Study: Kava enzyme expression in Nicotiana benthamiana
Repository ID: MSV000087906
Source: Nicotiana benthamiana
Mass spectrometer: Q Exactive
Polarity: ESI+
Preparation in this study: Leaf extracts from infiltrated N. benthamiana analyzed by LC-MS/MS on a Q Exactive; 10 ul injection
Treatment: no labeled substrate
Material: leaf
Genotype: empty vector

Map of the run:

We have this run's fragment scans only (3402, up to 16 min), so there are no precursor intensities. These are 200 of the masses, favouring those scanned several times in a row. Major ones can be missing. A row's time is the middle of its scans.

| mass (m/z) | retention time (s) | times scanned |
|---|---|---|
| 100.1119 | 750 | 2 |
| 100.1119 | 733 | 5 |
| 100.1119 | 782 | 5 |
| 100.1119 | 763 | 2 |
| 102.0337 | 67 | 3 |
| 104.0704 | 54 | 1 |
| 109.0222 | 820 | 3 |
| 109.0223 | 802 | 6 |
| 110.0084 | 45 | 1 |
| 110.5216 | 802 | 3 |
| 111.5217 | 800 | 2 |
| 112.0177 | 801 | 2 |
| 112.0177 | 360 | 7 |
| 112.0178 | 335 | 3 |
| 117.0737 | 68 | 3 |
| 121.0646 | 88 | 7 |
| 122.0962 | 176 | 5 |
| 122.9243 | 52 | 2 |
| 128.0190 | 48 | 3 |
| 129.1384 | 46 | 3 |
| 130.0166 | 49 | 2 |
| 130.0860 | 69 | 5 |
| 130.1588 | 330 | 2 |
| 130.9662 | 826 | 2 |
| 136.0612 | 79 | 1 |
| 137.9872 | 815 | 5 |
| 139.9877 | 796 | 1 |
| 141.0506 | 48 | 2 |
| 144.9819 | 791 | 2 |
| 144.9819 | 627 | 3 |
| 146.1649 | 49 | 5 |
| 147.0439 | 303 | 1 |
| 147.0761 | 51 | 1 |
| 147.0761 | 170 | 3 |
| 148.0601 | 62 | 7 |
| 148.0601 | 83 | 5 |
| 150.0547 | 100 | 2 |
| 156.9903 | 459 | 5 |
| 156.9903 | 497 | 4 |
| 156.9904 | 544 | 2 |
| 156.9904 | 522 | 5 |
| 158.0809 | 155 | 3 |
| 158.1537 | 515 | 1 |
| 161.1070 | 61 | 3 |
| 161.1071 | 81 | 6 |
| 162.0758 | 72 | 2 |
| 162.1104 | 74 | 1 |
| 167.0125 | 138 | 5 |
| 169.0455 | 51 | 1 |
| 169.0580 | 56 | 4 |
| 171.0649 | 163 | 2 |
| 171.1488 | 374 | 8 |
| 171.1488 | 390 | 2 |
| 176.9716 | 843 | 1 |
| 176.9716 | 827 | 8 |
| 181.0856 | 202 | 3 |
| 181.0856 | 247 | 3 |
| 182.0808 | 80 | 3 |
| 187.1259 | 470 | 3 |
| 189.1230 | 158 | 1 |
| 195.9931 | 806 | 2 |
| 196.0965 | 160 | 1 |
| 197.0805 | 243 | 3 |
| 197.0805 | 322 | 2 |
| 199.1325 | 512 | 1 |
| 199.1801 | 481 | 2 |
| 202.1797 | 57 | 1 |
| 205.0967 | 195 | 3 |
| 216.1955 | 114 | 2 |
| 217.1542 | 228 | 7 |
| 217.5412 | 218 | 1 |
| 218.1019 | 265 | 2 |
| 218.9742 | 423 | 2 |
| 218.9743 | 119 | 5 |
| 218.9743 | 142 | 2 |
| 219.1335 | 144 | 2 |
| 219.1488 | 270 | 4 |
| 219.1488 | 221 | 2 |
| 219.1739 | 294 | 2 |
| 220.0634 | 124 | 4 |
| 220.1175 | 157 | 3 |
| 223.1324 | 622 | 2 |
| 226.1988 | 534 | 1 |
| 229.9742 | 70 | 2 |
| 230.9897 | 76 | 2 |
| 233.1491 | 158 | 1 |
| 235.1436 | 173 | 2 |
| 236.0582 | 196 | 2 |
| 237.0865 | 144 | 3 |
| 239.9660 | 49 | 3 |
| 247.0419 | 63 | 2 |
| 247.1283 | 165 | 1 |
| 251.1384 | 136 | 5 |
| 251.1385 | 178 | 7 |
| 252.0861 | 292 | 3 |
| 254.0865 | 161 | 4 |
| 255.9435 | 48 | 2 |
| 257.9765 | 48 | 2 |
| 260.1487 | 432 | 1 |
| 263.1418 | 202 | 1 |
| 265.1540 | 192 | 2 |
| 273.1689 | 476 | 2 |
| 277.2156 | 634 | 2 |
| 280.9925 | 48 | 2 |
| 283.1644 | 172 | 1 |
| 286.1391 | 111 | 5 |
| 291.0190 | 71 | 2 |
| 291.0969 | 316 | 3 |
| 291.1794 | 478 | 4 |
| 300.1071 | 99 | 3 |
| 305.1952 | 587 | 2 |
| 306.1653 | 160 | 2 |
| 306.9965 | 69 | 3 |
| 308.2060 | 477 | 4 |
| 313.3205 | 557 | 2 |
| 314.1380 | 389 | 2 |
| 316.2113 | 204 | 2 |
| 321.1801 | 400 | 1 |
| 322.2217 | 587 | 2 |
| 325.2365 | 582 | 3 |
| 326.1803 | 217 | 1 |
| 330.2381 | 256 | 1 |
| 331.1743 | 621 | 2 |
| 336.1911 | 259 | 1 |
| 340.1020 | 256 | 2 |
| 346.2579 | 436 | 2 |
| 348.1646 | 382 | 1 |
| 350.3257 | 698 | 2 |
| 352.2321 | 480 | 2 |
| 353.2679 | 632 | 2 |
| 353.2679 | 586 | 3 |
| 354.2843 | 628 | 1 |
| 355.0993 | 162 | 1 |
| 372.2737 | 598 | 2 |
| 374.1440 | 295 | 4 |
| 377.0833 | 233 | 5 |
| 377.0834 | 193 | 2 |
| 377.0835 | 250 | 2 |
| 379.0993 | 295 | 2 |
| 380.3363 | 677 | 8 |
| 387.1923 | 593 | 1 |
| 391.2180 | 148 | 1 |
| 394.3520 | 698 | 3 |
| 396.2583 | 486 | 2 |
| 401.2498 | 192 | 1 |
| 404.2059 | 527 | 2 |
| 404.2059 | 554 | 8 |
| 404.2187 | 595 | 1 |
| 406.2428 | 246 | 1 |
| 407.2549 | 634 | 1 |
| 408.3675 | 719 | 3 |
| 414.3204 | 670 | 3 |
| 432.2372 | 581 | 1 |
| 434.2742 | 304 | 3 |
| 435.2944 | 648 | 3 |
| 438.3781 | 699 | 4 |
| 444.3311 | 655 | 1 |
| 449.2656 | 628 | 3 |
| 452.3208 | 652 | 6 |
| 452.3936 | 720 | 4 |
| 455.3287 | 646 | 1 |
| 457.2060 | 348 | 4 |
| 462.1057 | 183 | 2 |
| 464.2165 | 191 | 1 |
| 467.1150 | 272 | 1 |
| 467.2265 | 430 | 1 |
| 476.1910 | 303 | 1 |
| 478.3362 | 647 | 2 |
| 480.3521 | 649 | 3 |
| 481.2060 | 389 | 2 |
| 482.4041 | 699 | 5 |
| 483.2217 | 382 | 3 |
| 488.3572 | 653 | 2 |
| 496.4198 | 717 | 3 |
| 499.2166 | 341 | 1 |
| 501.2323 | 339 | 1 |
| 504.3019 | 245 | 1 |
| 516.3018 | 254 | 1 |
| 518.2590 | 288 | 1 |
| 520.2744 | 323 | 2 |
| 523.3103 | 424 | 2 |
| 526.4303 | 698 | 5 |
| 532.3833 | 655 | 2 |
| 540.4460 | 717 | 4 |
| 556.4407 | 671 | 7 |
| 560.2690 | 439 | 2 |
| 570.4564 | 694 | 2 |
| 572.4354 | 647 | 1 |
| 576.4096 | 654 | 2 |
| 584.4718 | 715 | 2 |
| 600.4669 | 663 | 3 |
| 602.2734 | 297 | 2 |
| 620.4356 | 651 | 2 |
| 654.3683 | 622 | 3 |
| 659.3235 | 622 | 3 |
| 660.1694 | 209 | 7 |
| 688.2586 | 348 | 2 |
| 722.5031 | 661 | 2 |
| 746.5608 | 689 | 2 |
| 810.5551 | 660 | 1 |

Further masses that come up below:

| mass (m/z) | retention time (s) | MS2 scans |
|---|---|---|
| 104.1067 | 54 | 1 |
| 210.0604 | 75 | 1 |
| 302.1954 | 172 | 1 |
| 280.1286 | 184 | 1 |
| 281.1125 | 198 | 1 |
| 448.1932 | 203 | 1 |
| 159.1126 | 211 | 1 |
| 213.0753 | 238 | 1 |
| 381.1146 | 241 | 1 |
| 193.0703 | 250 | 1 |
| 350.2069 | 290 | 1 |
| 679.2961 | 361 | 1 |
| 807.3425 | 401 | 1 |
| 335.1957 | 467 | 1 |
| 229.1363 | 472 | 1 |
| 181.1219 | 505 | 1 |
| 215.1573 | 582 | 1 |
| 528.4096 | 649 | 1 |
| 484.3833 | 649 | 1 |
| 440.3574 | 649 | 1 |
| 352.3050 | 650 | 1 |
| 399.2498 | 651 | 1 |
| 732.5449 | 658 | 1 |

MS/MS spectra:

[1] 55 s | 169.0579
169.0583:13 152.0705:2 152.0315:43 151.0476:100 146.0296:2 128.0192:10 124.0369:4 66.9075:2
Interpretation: Assigned ions: 152.0315 C5H7NNaO3+, 151.0476 C5H8N2NaO2+, 124.0369 C4H7NNaO2+. Glutamine, NC(=O)CCC(N)C(=O)O; C5H10N2O3, [M+Na]+. No standard was run. Likely class: Carboxylic acids and derivatives.
Ranked candidates for C5H10N2O3 [M+Na]+:
  Glutamine, NC(=O)CCC(N)C(=O)O 93%
  none of these 7%

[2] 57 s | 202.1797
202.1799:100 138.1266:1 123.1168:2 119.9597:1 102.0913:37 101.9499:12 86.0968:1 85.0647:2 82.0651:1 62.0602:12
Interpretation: Peaks explained: 123.1168 C9H15+, 102.0913 C5H12NO+, 85.0647 C5H9O+, 62.0602 C2H8NO+. Tentatively 4-Hydroxy-1-(2-hydroxyethyl)-2,2,6,6-tetramethylpiperidine, CC1(C)CC(O)CC(C)(C)N1CCO or a related isomer (C11H23NO2, [M+H]+).
Ranked candidates for C11H23NO2 [M+H]+:
  4-Hydroxy-1-(2-hydroxyethyl)-2,2,6,6-tetramethylpiperidine, CC1(C)CC(O)CC(C)(C)N1CCO 48%
  1-(2-hydroxyethyl)-2,2,5,5-tetramethylpiperidin-4-ol, CC1(C)CN(CCO)C(C)(C)CC1O 12%
  1-hydroxy-2,2,6-trimethyl-6-propylpiperidin-4-ol, CCCC1(C)CC(O)CC(C)(C)N1O 7%
  1-(2-hydroxyethyl)-2,2,5,6-tetramethylpiperidin-4-ol, CC1C(O)CC(C)(C)N(CCO)C1C 4%
  none of these 29%

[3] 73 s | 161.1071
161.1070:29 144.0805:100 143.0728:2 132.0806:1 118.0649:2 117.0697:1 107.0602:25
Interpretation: Neutral formula C10H12N2 ([M+H]+); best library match Anatabine, SMILES C1=CCC(c2cccnc2)NC1. Belongs to Organic nitrogen compounds > Organonitrogen compounds.

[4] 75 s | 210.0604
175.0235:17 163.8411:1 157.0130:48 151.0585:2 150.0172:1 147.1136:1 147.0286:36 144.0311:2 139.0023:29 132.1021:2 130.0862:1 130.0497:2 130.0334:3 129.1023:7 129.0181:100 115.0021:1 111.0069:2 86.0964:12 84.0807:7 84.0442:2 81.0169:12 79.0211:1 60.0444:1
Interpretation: Citric acid, O=C(O)CC(O)(CC(=O)O)C(=O)O; C6H8O7, [M+NH4]+. No standard was run. Likely class: Carboxylic acids and derivatives.
Ranked candidates for C6H8O7 [M+NH4]+:
  Citric acid, O=C(O)CC(O)(CC(=O)O)C(=O)O 91%
  none of these 9%

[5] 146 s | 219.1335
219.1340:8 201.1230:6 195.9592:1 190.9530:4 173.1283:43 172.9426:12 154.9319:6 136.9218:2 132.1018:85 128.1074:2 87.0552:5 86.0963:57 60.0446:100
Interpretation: Neutral losses: C3H5NO2 (a serine residue) to 132.1018. Marker ions: 86.0963 leucine/isoleucine immonium. Serylleucine, C9H18N2O4, [M+H]+, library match (level 2). SMILES NC(CO)C(=O)NC(CC(C)C)C(=O)O A positional isomer or stereoisomer could give the same spectrum. (Organic acids and derivatives / Carboxylic acids and derivatives)

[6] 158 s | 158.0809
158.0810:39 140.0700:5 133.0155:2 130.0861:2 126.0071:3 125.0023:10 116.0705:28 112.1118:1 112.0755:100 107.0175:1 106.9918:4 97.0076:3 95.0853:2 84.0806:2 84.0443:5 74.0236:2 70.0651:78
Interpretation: Assigned ions: 112.0755 C6H10NO+, 70.0651 C4H8N+. [M+H]+ of C7H11NO3, probably N-acetylproline, CC(=O)N1CCCC1C(=O)O. Likely class: Carboxylic acids and derivatives.
Ranked candidates for C7H11NO3 [M+H]+:
  N-acetylproline, CC(=O)N1CCCC1C(=O)O 82%
  none of these 18%

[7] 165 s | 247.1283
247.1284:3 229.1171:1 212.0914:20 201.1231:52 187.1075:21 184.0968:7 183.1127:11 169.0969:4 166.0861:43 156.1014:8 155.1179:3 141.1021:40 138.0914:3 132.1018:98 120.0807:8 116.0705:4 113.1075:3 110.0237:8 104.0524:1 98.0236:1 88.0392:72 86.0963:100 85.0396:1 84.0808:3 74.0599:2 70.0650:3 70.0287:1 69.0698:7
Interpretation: Neutral losses: CH2O2 (formic acid (or H2O + CO)) to 201.1231. Characteristic ions: 86.0963 leucine/isoleucine immonium. [M+H]+, C10H18N2O5, CC(C)CC(NC(=O)C(N)CC(=O)O)C(=O)O, aspartylleucine [level 2] No standard was run, so an isomer is possible. Class: Carboxylic acids and derivatives.

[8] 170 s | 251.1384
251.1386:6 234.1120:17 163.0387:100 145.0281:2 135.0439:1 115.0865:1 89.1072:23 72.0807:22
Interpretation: Losses: C9H6O3 (a caffeoyl unit) to 89.1072. Characteristic ions: 163.0387 caffeoyl acylium. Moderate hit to Caffeoyl putrescin, NCCCCNC(=O)C=Cc1ccc(O)c(O)c1; C13H18N2O3 as [M+H]+. The formula is firmer than the structure. Belongs to Phenylpropanoids and polyketides / Cinnamic acids and derivatives.

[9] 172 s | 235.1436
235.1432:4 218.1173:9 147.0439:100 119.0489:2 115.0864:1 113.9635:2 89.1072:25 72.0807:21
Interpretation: Fragments: 147.0439 C9H7O2+, 89.1072 C4H13N2+. [M+H]+ of C13H18N2O2, probably Coumaroyl putrescin, NCCCCNC(=O)C=Cc1ccc(O)cc1. Likely class: Cinnamic acids and derivatives.
Ranked candidates for C13H18N2O2 [M+H]+:
  Coumaroyl putrescin, NCCCCNC(=O)C=Cc1ccc(O)cc1 90%
  none of these 10%

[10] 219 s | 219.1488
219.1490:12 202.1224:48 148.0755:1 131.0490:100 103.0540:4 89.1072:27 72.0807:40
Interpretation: Assigned ions: 202.1224 C13H16NO+, 131.0490 C9H7O+, 89.1072 C4H13N2+, 72.0807 C4H10N+. [M+H]+ of C13H18N2O; probably Cinnamoyl putrescin, NCCCCNC(=O)C=Cc1ccccc1 or a near isomer. Likely class: Cinnamic acids and derivatives.
Ranked candidates for C13H18N2O [M+H]+:
  Cinnamoyl putrescin, NCCCCNC(=O)C=Cc1ccccc1 34%
  none of these 66%

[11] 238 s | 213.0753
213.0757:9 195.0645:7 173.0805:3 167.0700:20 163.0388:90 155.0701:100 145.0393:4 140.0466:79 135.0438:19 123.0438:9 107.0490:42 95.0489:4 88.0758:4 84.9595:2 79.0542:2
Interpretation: Peaks explained: 167.0700 C9H11O3+, 163.0388 C9H7O3+, 155.0701 C8H11O3+, 107.0490 C7H7O+. Tentatively Danielone, COc1cc(C(=O)CO)cc(OC)c1O or a related isomer (C10H12O5, [M+H]+). Likely class: Organooxygen compounds.
Ranked candidates for C10H12O5 [M+H]+:
  Danielone, COc1cc(C(=O)CO)cc(OC)c1O 44%
  none of these 56%

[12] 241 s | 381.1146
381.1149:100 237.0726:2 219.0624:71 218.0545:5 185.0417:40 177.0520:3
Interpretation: Assigned product ions: 219.0624 C10H12NaO4+, 185.0417 C6H10NaO5+. Tentatively COc1cc(C(C)=O)cc(OC)c1OC1OC(CO)C(O)C(O)C1O or a related isomer (C16H22O9, [M+Na]+). Likely class: Organooxygen compounds.
Ranked candidates for C16H22O9 [M+Na]+:
  COc1cc(C(C)=O)cc(OC)c1OC1OC(CO)C(O)C(O)C1O 16%
  none of these 84%

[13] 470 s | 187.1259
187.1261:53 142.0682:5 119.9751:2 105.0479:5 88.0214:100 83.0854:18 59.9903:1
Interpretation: Peaks explained: 142.0682 C7H12NS+, 105.0479 C3H9N2S+, 88.0214 C3H6NS+, 83.0854 C6H11+. [M+H]+ of C9H18N2S, probably 3-cyclohexyl-1,1-dimethylthiourea, CN(C)C(=S)NC1CCCCC1.
Ranked candidates for C9H18N2S [M+H]+:
  3-cyclohexyl-1,1-dimethylthiourea, CN(C)C(=S)NC1CCCCC1 75%
  none of these 25%

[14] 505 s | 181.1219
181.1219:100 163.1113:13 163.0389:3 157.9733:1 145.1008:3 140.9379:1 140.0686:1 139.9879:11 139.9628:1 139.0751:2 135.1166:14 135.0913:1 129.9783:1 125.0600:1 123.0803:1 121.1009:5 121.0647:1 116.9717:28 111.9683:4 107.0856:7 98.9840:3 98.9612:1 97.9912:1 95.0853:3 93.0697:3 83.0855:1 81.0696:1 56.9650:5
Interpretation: Assigned product ions: 163.1113 C11H15O+, 135.1166 C10H15+, 121.1009 C9H13+, 107.0856 C8H11+. [M+H]+ of C11H16O2, probably Dihydroactinidiolide, CC1(C)CCCC2(C)OC(=O)C=C12.

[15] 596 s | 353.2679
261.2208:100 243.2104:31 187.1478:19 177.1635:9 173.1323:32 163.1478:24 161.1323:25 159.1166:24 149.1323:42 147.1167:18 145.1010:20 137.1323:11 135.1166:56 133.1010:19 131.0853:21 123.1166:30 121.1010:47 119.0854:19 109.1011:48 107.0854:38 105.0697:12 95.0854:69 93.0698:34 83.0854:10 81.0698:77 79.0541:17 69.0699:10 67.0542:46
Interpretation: Fragment formulas: 261.2208 C18H29O+, 135.1166 C10H15+, 121.1010 C9H13+, 109.1011 C8H13+, 95.0854 C7H11+, 81.0698 C6H9+. [M+H]+ of MG 18:3, C21H36O4.

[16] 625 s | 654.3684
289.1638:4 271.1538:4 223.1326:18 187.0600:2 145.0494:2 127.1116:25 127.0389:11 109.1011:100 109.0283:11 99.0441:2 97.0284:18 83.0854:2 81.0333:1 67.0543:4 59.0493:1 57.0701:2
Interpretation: Assigned product ions: 127.1116 C8H15O+, 109.1011 C8H13+, 97.0284 C5H5O2+. Tentatively CCC(C)CCCC(=O)OC1C(OC2(CO)OC(COC(C)=O)C(O)C2O)OC(CO)C(O)C1OC(=O)CCCC(C)CC or a related isomer (C30H52O14, [M+NH4]+). Likely class: Saccharolipids.
Ranked candidates for C30H52O14 [M+NH4]+:
  CCC(C)CCCC(=O)OC1C(OC2(CO)OC(COC(C)=O)C(O)C2O)OC(CO)C(O)C1OC(=O)CCCC(C)CC 13%
  none of these 87%

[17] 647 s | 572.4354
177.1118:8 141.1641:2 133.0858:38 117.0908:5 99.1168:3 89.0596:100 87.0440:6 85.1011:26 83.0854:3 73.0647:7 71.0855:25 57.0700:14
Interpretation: Fragments: 177.1118 C8H17O4+, 133.0858 C6H13O3+, 89.0596 C4H9O2+, 85.1011 C6H13+, 71.0855 C5H11+, 57.0700 C4H9+. Tentatively CCCCCCCCCCOCCOCCOCCOCCOCCOCCOCCOCCOCCO or a related isomer (C28H58O10, [M+NH4]+). Likely class: Organooxygen compounds.

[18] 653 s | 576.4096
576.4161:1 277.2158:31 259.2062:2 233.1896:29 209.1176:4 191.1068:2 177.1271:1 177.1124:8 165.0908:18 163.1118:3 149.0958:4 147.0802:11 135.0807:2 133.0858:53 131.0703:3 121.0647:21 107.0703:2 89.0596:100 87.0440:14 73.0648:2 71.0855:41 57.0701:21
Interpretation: Peaks explained: 133.0858 C6H13O3+, 89.0596 C4H9O2+, 71.0855 C5H11+. [M+NH4]+ of C30H54O9; best candidate, uncertain: Anapoe-X-114, CC(C)(C)CC(C)(C)c1ccc(OCCOCCOCCOCCOCCOCCOCCOCCO)cc1.
Ranked candidates for C30H54O9 [M+NH4]+:
  Anapoe-X-114, CC(C)(C)CC(C)(C)c1ccc(OCCOCCOCCOCCOCCOCCOCCOCCO)cc1 52%
  CCCCCCCCc1ccc(OCCOCCOCCOCCOCCOCCOCCOCCO)cc1 11%
  none of these 37%

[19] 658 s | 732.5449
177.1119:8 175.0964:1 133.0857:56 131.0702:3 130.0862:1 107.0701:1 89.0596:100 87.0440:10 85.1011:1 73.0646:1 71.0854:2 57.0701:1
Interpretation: Fragment formulas: 177.1119 C8H17O4+, 133.0857 C6H13O3+, 89.0596 C4H9O2+, 87.0440 C4H7O2+. Tentatively CCCCCCCCCCCCOCCOCCOCCOCCOCCOCCOCCOCCOCCOCCOCCOCCO or a related isomer (C36H74O13, [M+NH4]+). Likely class: Organooxygen compounds.

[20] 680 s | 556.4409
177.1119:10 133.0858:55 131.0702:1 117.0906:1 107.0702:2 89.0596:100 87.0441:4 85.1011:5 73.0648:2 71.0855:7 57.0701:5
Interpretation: [M+NH4]+ of C28H58O9; probably Octaethylene glycol monododecyl ether, CCCCCCCCCCCCOCCOCCOCCOCCOCCOCCOCCOCCO or a near isomer. Likely class: Organooxygen compounds.

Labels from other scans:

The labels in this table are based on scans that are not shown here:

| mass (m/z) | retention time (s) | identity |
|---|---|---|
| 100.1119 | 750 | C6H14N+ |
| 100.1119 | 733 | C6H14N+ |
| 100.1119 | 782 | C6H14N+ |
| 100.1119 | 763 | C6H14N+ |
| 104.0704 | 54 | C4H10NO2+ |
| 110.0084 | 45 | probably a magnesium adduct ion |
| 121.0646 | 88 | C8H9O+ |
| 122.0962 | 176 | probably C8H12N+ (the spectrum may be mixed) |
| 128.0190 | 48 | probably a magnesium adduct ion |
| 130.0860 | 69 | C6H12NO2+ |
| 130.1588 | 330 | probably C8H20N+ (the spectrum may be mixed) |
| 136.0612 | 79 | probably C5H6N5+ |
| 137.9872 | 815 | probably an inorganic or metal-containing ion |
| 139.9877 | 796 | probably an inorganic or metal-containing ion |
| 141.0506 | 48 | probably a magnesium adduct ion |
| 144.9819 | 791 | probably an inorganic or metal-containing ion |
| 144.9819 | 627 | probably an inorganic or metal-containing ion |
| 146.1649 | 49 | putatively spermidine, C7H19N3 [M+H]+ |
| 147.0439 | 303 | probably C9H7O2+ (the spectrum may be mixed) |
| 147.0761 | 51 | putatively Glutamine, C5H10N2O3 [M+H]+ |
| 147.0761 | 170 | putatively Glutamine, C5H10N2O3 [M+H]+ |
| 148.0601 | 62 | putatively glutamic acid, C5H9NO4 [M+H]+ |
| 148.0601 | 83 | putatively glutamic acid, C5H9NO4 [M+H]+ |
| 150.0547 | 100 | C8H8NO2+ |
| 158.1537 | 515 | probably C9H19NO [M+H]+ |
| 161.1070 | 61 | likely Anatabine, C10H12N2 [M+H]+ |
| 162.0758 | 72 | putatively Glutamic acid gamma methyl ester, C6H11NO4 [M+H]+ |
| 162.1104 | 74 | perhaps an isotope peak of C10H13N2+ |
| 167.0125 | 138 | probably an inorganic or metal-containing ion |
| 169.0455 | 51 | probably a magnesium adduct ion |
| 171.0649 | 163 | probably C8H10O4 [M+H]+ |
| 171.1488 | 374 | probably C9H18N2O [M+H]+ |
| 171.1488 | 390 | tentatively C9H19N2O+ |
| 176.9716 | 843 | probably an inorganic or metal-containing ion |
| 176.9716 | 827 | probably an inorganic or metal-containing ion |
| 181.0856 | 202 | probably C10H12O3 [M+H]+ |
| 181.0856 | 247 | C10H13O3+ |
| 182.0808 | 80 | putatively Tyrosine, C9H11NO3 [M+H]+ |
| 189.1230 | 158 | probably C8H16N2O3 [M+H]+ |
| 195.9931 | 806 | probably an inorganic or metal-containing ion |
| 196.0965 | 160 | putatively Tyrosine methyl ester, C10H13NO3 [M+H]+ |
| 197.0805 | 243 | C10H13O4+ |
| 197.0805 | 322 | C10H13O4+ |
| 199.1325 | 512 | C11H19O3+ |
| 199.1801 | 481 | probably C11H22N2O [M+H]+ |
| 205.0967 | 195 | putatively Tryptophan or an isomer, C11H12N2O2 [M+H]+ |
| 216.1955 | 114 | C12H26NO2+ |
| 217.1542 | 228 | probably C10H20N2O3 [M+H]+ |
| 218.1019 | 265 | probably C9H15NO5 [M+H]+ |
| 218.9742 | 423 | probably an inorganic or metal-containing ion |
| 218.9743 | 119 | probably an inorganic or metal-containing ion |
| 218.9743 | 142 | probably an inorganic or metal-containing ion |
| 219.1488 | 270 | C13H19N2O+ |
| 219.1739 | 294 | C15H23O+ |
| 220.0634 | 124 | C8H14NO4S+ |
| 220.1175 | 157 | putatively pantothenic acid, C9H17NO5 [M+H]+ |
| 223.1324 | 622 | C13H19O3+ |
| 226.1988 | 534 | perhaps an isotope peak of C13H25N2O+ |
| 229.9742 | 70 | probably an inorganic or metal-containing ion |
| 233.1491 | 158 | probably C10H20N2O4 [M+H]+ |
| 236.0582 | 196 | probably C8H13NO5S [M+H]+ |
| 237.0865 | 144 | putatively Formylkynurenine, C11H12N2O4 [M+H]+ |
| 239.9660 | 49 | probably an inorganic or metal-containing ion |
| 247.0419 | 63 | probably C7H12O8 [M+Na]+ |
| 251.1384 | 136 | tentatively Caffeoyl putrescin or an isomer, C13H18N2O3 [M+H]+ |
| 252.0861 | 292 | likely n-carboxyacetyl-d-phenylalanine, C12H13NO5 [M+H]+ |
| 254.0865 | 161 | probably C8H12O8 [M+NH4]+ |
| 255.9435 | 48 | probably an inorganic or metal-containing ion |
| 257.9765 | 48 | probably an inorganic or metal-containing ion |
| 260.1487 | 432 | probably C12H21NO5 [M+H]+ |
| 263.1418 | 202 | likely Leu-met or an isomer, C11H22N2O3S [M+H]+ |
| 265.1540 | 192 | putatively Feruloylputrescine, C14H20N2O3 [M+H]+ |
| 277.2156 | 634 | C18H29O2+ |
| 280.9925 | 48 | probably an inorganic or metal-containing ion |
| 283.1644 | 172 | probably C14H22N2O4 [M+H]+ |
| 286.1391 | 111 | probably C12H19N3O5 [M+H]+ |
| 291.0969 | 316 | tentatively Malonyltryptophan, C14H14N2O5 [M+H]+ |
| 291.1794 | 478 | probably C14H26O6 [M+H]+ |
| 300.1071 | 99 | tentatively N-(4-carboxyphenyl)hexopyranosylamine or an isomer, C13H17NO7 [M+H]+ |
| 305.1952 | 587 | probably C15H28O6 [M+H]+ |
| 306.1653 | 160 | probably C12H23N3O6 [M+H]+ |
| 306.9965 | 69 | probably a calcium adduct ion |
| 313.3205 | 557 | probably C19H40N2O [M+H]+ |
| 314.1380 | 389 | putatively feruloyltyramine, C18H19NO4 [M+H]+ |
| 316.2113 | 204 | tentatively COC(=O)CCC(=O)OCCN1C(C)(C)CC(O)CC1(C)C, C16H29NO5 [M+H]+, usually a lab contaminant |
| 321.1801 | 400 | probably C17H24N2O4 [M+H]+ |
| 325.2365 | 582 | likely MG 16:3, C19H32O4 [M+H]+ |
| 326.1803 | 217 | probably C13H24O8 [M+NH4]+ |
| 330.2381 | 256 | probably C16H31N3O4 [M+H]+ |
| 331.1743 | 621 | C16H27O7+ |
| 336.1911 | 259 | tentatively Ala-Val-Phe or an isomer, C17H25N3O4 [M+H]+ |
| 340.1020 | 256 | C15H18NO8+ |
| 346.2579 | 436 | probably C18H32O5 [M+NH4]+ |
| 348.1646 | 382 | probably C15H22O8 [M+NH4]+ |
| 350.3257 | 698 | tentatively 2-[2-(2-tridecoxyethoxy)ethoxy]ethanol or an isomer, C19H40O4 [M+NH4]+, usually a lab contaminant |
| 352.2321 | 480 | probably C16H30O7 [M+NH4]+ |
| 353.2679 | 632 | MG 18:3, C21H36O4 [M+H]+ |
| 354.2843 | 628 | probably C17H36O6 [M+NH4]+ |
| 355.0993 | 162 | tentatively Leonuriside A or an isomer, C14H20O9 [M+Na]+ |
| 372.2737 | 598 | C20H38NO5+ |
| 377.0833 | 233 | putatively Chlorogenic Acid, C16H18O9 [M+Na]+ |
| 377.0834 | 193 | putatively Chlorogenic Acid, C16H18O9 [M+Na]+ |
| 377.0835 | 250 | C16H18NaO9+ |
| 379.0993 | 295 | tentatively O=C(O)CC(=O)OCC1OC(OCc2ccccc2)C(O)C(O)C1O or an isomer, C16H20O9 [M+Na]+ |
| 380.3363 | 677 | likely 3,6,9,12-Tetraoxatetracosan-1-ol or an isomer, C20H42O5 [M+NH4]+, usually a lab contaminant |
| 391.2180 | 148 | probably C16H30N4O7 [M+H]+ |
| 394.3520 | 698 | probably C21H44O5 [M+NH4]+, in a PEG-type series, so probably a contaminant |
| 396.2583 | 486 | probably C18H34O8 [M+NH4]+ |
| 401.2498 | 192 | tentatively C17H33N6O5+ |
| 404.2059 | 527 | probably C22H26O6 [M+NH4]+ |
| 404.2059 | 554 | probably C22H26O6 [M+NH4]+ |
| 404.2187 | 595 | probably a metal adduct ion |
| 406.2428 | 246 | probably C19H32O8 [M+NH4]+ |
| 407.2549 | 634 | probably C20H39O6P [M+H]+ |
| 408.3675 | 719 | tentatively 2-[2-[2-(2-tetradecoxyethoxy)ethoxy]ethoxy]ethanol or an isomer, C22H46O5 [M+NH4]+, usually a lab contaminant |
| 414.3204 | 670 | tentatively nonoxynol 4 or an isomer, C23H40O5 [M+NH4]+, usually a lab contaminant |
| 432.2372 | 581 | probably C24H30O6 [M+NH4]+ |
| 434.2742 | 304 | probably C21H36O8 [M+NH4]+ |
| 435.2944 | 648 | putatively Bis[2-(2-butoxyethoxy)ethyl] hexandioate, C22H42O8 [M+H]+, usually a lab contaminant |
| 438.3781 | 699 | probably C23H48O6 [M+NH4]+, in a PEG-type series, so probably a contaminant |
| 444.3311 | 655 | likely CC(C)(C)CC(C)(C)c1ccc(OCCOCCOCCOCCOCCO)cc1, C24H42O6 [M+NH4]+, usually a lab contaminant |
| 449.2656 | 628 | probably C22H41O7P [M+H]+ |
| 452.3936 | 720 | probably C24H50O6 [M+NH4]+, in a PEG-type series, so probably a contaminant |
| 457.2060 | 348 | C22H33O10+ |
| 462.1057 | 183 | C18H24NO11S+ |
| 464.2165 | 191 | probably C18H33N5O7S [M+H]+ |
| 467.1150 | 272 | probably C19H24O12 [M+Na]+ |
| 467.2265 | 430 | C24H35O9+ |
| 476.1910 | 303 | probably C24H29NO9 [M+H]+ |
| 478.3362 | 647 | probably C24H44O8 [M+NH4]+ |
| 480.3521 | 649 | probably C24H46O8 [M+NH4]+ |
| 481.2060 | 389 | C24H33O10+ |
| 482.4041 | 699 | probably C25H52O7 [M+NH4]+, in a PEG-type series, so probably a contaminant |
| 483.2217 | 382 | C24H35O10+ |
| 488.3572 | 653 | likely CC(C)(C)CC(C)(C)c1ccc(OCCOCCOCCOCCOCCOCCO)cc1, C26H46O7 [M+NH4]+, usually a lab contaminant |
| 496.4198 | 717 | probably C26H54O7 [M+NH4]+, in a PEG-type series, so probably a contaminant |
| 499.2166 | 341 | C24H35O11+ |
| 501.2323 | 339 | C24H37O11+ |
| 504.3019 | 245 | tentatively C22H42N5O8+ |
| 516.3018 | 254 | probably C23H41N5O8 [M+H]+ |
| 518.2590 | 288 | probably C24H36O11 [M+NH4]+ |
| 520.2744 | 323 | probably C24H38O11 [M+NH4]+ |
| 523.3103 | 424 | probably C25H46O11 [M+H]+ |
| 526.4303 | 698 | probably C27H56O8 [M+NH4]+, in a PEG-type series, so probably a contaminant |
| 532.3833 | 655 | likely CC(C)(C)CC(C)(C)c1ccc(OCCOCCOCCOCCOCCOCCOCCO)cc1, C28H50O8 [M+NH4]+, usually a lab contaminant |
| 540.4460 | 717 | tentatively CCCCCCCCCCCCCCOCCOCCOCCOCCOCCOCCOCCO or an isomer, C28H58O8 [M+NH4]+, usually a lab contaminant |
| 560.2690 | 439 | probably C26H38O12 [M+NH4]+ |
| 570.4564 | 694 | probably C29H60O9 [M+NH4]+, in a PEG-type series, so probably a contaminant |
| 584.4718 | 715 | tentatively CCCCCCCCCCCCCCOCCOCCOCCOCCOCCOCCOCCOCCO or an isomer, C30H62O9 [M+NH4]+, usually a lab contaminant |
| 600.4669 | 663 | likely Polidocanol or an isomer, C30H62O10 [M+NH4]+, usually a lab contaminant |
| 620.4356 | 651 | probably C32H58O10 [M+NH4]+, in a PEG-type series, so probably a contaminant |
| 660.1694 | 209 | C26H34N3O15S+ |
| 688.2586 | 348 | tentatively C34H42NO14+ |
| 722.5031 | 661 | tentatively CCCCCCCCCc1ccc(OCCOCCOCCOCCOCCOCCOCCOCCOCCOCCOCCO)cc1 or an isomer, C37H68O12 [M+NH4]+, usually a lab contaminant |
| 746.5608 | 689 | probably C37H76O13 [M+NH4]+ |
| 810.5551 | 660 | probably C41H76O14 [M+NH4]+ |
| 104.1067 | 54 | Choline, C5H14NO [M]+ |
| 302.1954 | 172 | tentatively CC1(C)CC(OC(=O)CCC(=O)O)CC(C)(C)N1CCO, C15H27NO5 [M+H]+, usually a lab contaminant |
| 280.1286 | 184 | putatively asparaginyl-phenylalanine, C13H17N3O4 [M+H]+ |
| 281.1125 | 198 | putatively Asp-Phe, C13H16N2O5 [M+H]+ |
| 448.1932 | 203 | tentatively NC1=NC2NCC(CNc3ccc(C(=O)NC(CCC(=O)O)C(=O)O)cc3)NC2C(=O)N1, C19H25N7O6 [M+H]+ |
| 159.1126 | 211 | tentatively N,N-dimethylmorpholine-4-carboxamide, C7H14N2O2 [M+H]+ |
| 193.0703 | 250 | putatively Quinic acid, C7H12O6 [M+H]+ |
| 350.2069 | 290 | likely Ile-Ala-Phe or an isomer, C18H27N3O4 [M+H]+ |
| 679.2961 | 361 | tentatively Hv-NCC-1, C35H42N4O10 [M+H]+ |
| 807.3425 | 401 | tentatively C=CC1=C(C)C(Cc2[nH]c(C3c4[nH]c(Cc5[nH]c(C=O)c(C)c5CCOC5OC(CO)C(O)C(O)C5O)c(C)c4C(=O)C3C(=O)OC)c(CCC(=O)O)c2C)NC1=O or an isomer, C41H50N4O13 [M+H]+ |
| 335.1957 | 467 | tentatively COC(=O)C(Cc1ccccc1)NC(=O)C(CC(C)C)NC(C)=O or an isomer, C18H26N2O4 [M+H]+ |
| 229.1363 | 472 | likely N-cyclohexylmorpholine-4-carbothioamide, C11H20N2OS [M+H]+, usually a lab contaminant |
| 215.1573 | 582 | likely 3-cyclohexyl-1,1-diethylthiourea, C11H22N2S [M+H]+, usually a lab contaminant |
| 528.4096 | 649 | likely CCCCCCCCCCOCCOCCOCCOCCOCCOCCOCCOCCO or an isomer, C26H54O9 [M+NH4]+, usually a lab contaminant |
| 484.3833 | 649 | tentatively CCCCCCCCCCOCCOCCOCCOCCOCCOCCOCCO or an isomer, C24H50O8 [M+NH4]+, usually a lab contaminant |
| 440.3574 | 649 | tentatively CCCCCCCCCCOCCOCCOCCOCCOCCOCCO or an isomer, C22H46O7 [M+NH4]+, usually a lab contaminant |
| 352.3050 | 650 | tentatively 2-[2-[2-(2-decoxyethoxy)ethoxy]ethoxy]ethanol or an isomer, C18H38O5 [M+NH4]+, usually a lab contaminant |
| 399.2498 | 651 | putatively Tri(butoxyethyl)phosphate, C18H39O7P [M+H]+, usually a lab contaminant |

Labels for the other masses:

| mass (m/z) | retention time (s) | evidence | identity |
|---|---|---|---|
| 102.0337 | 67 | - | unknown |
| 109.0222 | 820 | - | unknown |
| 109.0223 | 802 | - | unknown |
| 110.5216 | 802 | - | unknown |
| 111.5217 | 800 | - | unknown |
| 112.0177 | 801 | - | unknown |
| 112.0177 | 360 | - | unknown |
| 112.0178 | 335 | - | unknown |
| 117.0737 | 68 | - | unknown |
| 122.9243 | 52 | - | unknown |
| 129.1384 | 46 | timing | probably [M+H-NH3]+ of the molecule that gives 146.1649 (putatively spermidine) |
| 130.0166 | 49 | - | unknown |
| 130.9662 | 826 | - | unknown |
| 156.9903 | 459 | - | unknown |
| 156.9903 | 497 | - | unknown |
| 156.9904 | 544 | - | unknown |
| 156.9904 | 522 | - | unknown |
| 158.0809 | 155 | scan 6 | likely N-acetylproline, C7H11NO3 [M+H]+ |
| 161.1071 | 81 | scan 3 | putatively Anatabine, C10H12N2 [M+H]+ |
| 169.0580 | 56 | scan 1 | Glutamine, C5H10N2O3 [M+Na]+ |
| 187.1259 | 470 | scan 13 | likely 3-cyclohexyl-1,1-dimethylthiourea, C9H18N2S [M+H]+ |
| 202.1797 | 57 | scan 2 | tentatively 4-Hydroxy-1-(2-hydroxyethyl)-2,2,6,6-tetramethylpiperidine or an isomer, C11H23NO2 [M+H]+, usually a lab contaminant |
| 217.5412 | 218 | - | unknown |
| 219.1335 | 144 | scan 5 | putatively Serylleucine or an isomer, C9H18N2O4 [M+H]+ |
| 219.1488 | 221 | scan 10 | likely Cinnamoyl putrescin or an isomer, C13H18N2O [M+H]+ |
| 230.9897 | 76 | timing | probably [M+K]+ of the molecule that gives 210.0604 (Citric acid) |
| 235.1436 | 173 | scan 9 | likely Coumaroyl putrescin, C13H18N2O2 [M+H]+ |
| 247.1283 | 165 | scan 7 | putatively aspartylleucine or an isomer, C10H18N2O5 [M+H]+ |
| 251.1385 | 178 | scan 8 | tentatively Caffeoyl putrescin or an isomer, C13H18N2O3 [M+H]+ |
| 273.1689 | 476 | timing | probably [M+H-H2O]+ of the molecule that gives 291.1794 (C14H26O6) |
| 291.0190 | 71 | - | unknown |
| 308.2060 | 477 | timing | probably [M+NH4]+ of the molecule that gives 291.1794 (C14H26O6) |
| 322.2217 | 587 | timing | probably [M+NH4]+ of the molecule that gives 305.1952 (C15H28O6) |
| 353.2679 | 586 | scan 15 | MG 18:3, C21H36O4 [M+H]+ |
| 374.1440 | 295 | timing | probably [M+NH4]+ of the molecule that gives 379.0993 (tentatively O=C(O)CC(=O)OCC1OC(OCc2ccccc2)C(O)C(O)C1O or an isomer) |
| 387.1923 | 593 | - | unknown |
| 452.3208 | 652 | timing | probably [M+NH4]+ of the molecule that gives 435.2944 (putatively Bis[2-(2-butoxyethoxy)ethyl] hexandioate), usually a lab contaminant |
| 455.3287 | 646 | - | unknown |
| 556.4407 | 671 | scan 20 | likely Octaethylene glycol monododecyl ether or an isomer, C28H58O9 [M+NH4]+, usually a lab contaminant |
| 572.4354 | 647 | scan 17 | tentatively CCCCCCCCCCOCCOCCOCCOCCOCCOCCOCCOCCOCCO or an isomer, C28H58O10 [M+NH4]+, usually a lab contaminant |
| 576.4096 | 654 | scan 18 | tentatively Anapoe-X-114, C30H54O9 [M+NH4]+, usually a lab contaminant |
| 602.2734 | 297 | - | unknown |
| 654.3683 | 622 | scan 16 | tentatively CCC(C)CCCC(=O)OC1C(OC2(CO)OC(COC(C)=O)C(O)C2O)OC(CO)C(O)C1OC(=O)CCCC(C)CC or an isomer, C30H52O14 [M+NH4]+ |
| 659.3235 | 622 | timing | probably [M+Na]+ of the molecule that gives 654.3683 (C30H52O14) |
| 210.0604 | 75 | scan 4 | Citric acid, C6H8O7 [M+NH4]+ |
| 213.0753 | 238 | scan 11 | tentatively Danielone or an isomer, C10H12O5 [M+H]+ |
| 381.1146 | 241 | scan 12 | tentatively COc1cc(C(C)=O)cc(OC)c1OC1OC(CO)C(O)C(O)C1O or an isomer, C16H22O9 [M+Na]+ |
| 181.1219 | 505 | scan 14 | likely Dihydroactinidiolide, C11H16O2 [M+H]+ |
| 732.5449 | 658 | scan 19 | tentatively CCCCCCCCCCCCOCCOCCOCCOCCOCCOCCOCCOCCOCCOCCOCCOCCO or an isomer, C36H74O13 [M+NH4]+, usually a lab contaminant |

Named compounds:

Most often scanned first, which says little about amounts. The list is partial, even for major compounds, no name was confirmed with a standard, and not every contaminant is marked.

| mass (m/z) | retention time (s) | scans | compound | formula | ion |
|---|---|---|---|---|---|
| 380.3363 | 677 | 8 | likely 3,6,9,12-Tetraoxatetracosan-1-ol or an isomer, usually a lab contaminant | C20H42O5 | [M+NH4]+ |
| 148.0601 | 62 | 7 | putatively glutamic acid | C5H9NO4 | [M+H]+ |
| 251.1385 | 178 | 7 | tentatively Caffeoyl putrescin or an isomer | C13H18N2O3 | [M+H]+ |
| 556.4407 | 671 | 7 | likely Octaethylene glycol monododecyl ether or an isomer, usually a lab contaminant | C28H58O9 | [M+NH4]+ |
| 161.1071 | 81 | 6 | putatively Anatabine | C10H12N2 | [M+H]+ |
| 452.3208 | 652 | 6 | putatively Bis[2-(2-butoxyethoxy)ethyl] hexandioate, usually a lab contaminant | C22H42O8 | probably [M+NH4]+ |
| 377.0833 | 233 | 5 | putatively Chlorogenic Acid | C16H18O9 | [M+Na]+ |
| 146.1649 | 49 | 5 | putatively spermidine | C7H19N3 | [M+H]+ |
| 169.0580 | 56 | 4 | Glutamine | C5H10N2O3 | [M+Na]+ |
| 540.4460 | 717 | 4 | tentatively CCCCCCCCCCCCCCOCCOCCOCCOCCOCCOCCOCCO or an isomer, usually a lab contaminant | C28H58O8 | [M+NH4]+ |
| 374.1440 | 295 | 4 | tentatively O=C(O)CC(=O)OCC1OC(OCc2ccccc2)C(O)C(O)C1O or an isomer | C16H20O9 | probably [M+NH4]+ |
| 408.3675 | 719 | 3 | tentatively 2-[2-[2-(2-tetradecoxyethoxy)ethoxy]ethoxy]ethanol or an isomer, usually a lab contaminant | C22H46O5 | [M+NH4]+ |
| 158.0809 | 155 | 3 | likely N-acetylproline | C7H11NO3 | [M+H]+ |
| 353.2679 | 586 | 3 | MG 18:3 | C21H36O4 | [M+H]+ |
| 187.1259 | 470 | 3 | likely 3-cyclohexyl-1,1-dimethylthiourea | C9H18N2S | [M+H]+ |
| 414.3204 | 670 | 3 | tentatively nonoxynol 4 or an isomer, usually a lab contaminant | C23H40O5 | [M+NH4]+ |
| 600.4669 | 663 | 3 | likely Polidocanol or an isomer, usually a lab contaminant | C30H62O10 | [M+NH4]+ |
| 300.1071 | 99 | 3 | tentatively N-(4-carboxyphenyl)hexopyranosylamine or an isomer | C13H17NO7 | [M+H]+ |
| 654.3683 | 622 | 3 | tentatively CCC(C)CCCC(=O)OC1C(OC2(CO)OC(COC(C)=O)C(O)C2O)OC(CO)C(O)C1OC(=O)CCCC(C)CC or an isomer | C30H52O14 | [M+NH4]+ |
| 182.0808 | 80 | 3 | putatively Tyrosine | C9H11NO3 | [M+H]+ |
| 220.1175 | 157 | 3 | putatively pantothenic acid | C9H17NO5 | [M+H]+ |
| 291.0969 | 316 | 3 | tentatively Malonyltryptophan | C14H14N2O5 | [M+H]+ |
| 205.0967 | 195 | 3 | putatively Tryptophan or an isomer | C11H12N2O2 | [M+H]+ |
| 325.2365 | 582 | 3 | likely MG 16:3 | C19H32O4 | [M+H]+ |
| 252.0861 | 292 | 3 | likely n-carboxyacetyl-d-phenylalanine | C12H13NO5 | [M+H]+ |
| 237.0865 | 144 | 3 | putatively Formylkynurenine | C11H12N2O4 | [M+H]+ |
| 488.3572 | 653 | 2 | likely CC(C)(C)CC(C)(C)c1ccc(OCCOCCOCCOCCOCCOCCO)cc1, usually a lab contaminant | C26H46O7 | [M+NH4]+ |
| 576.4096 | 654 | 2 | tentatively Anapoe-X-114, usually a lab contaminant | C30H54O9 | [M+NH4]+ |
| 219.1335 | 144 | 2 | putatively Serylleucine or an isomer | C9H18N2O4 | [M+H]+ |
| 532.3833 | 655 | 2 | likely CC(C)(C)CC(C)(C)c1ccc(OCCOCCOCCOCCOCCOCCOCCO)cc1, usually a lab contaminant | C28H50O8 | [M+NH4]+ |
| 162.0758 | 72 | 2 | putatively Glutamic acid gamma methyl ester | C6H11NO4 | [M+H]+ |
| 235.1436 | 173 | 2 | likely Coumaroyl putrescin | C13H18N2O2 | [M+H]+ |
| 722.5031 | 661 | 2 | tentatively CCCCCCCCCc1ccc(OCCOCCOCCOCCOCCOCCOCCOCCOCCOCCOCCO)cc1 or an isomer, usually a lab contaminant | C37H68O12 | [M+NH4]+ |
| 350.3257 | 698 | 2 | tentatively 2-[2-(2-tridecoxyethoxy)ethoxy]ethanol or an isomer, usually a lab contaminant | C19H40O4 | [M+NH4]+ |
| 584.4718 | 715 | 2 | tentatively CCCCCCCCCCCCCCOCCOCCOCCOCCOCCOCCOCCOCCO or an isomer, usually a lab contaminant | C30H62O9 | [M+NH4]+ |
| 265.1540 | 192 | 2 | putatively Feruloylputrescine | C14H20N2O3 | [M+H]+ |
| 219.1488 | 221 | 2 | likely Cinnamoyl putrescin or an isomer | C13H18N2O | [M+H]+ |
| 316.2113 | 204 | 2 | tentatively COC(=O)CCC(=O)OCCN1C(C)(C)CC(O)CC1(C)C, usually a lab contaminant | C16H29NO5 | [M+H]+ |
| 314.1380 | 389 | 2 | putatively feruloyltyramine | C18H19NO4 | [M+H]+ |
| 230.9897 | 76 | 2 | Citric acid | C6H8O7 | probably [M+K]+ |
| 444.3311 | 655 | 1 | likely CC(C)(C)CC(C)(C)c1ccc(OCCOCCOCCOCCOCCO)cc1, usually a lab contaminant | C24H42O6 | [M+NH4]+ |
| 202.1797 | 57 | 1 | tentatively 4-Hydroxy-1-(2-hydroxyethyl)-2,2,6,6-tetramethylpiperidine or an isomer, usually a lab contaminant | C11H23NO2 | [M+H]+ |
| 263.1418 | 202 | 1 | likely Leu-met or an isomer | C11H22N2O3S | [M+H]+ |
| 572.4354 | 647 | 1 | tentatively CCCCCCCCCCOCCOCCOCCOCCOCCOCCOCCOCCOCCO or an isomer, usually a lab contaminant | C28H58O10 | [M+NH4]+ |
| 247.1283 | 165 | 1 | putatively aspartylleucine or an isomer | C10H18N2O5 | [M+H]+ |
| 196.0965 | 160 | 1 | putatively Tyrosine methyl ester | C10H13NO3 | [M+H]+ |
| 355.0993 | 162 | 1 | tentatively Leonuriside A or an isomer | C14H20O9 | [M+Na]+ |
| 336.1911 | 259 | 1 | tentatively Ala-Val-Phe or an isomer | C17H25N3O4 | [M+H]+ |
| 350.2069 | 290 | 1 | likely Ile-Ala-Phe or an isomer | C18H27N3O4 | [M+H]+ |
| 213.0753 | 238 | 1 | tentatively Danielone or an isomer | C10H12O5 | [M+H]+ |
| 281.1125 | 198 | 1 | putatively Asp-Phe | C13H16N2O5 | [M+H]+ |
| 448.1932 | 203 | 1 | tentatively NC1=NC2NCC(CNc3ccc(C(=O)NC(CCC(=O)O)C(=O)O)cc3)NC2C(=O)N1 | C19H25N7O6 | [M+H]+ |
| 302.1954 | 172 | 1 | tentatively CC1(C)CC(OC(=O)CCC(=O)O)CC(C)(C)N1CCO, usually a lab contaminant | C15H27NO5 | [M+H]+ |
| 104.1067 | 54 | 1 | Choline | C5H14NO | [M]+ |
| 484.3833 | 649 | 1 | tentatively CCCCCCCCCCOCCOCCOCCOCCOCCOCCOCCO or an isomer, usually a lab contaminant | C24H50O8 | [M+NH4]+ |
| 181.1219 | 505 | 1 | likely Dihydroactinidiolide | C11H16O2 | [M+H]+ |
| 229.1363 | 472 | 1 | likely N-cyclohexylmorpholine-4-carbothioamide, usually a lab contaminant | C11H20N2OS | [M+H]+ |
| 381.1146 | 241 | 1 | tentatively COc1cc(C(C)=O)cc(OC)c1OC1OC(CO)C(O)C(O)C1O or an isomer | C16H22O9 | [M+Na]+ |
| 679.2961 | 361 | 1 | tentatively Hv-NCC-1 | C35H42N4O10 | [M+H]+ |
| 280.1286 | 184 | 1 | putatively asparaginyl-phenylalanine | C13H17N3O4 | [M+H]+ |
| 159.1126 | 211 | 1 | tentatively N,N-dimethylmorpholine-4-carboxamide | C7H14N2O2 | [M+H]+ |
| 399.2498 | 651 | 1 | putatively Tri(butoxyethyl)phosphate, usually a lab contaminant | C18H39O7P | [M+H]+ |
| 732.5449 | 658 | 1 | tentatively CCCCCCCCCCCCOCCOCCOCCOCCOCCOCCOCCOCCOCCOCCOCCOCCO or an isomer, usually a lab contaminant | C36H74O13 | [M+NH4]+ |
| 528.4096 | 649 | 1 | likely CCCCCCCCCCOCCOCCOCCOCCOCCOCCOCCOCCO or an isomer, usually a lab contaminant | C26H54O9 | [M+NH4]+ |
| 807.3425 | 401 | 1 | tentatively C=CC1=C(C)C(Cc2[nH]c(C3c4[nH]c(Cc5[nH]c(C=O)c(C)c5CCOC5OC(CO)C(O)C(O)C5O)c(C)c4C(=O)C3C(=O)OC)c(CCC(=O)O)c2C)NC1=O or an isomer | C41H50N4O13 | [M+H]+ |
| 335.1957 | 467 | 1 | tentatively COC(=O)C(Cc1ccccc1)NC(=O)C(CC(C)C)NC(C)=O or an isomer | C18H26N2O4 | [M+H]+ |
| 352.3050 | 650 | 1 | tentatively 2-[2-[2-(2-decoxyethoxy)ethoxy]ethoxy]ethanol or an isomer, usually a lab contaminant | C18H38O5 | [M+NH4]+ |
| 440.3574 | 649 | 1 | tentatively CCCCCCCCCCOCCOCCOCCOCCOCCOCCO or an isomer, usually a lab contaminant | C22H46O7 | [M+NH4]+ |
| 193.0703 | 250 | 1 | putatively Quinic acid | C7H12O6 | [M+H]+ |
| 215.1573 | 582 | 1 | likely 3-cyclohexyl-1,1-diethylthiourea, usually a lab contaminant | C11H22N2S | [M+H]+ |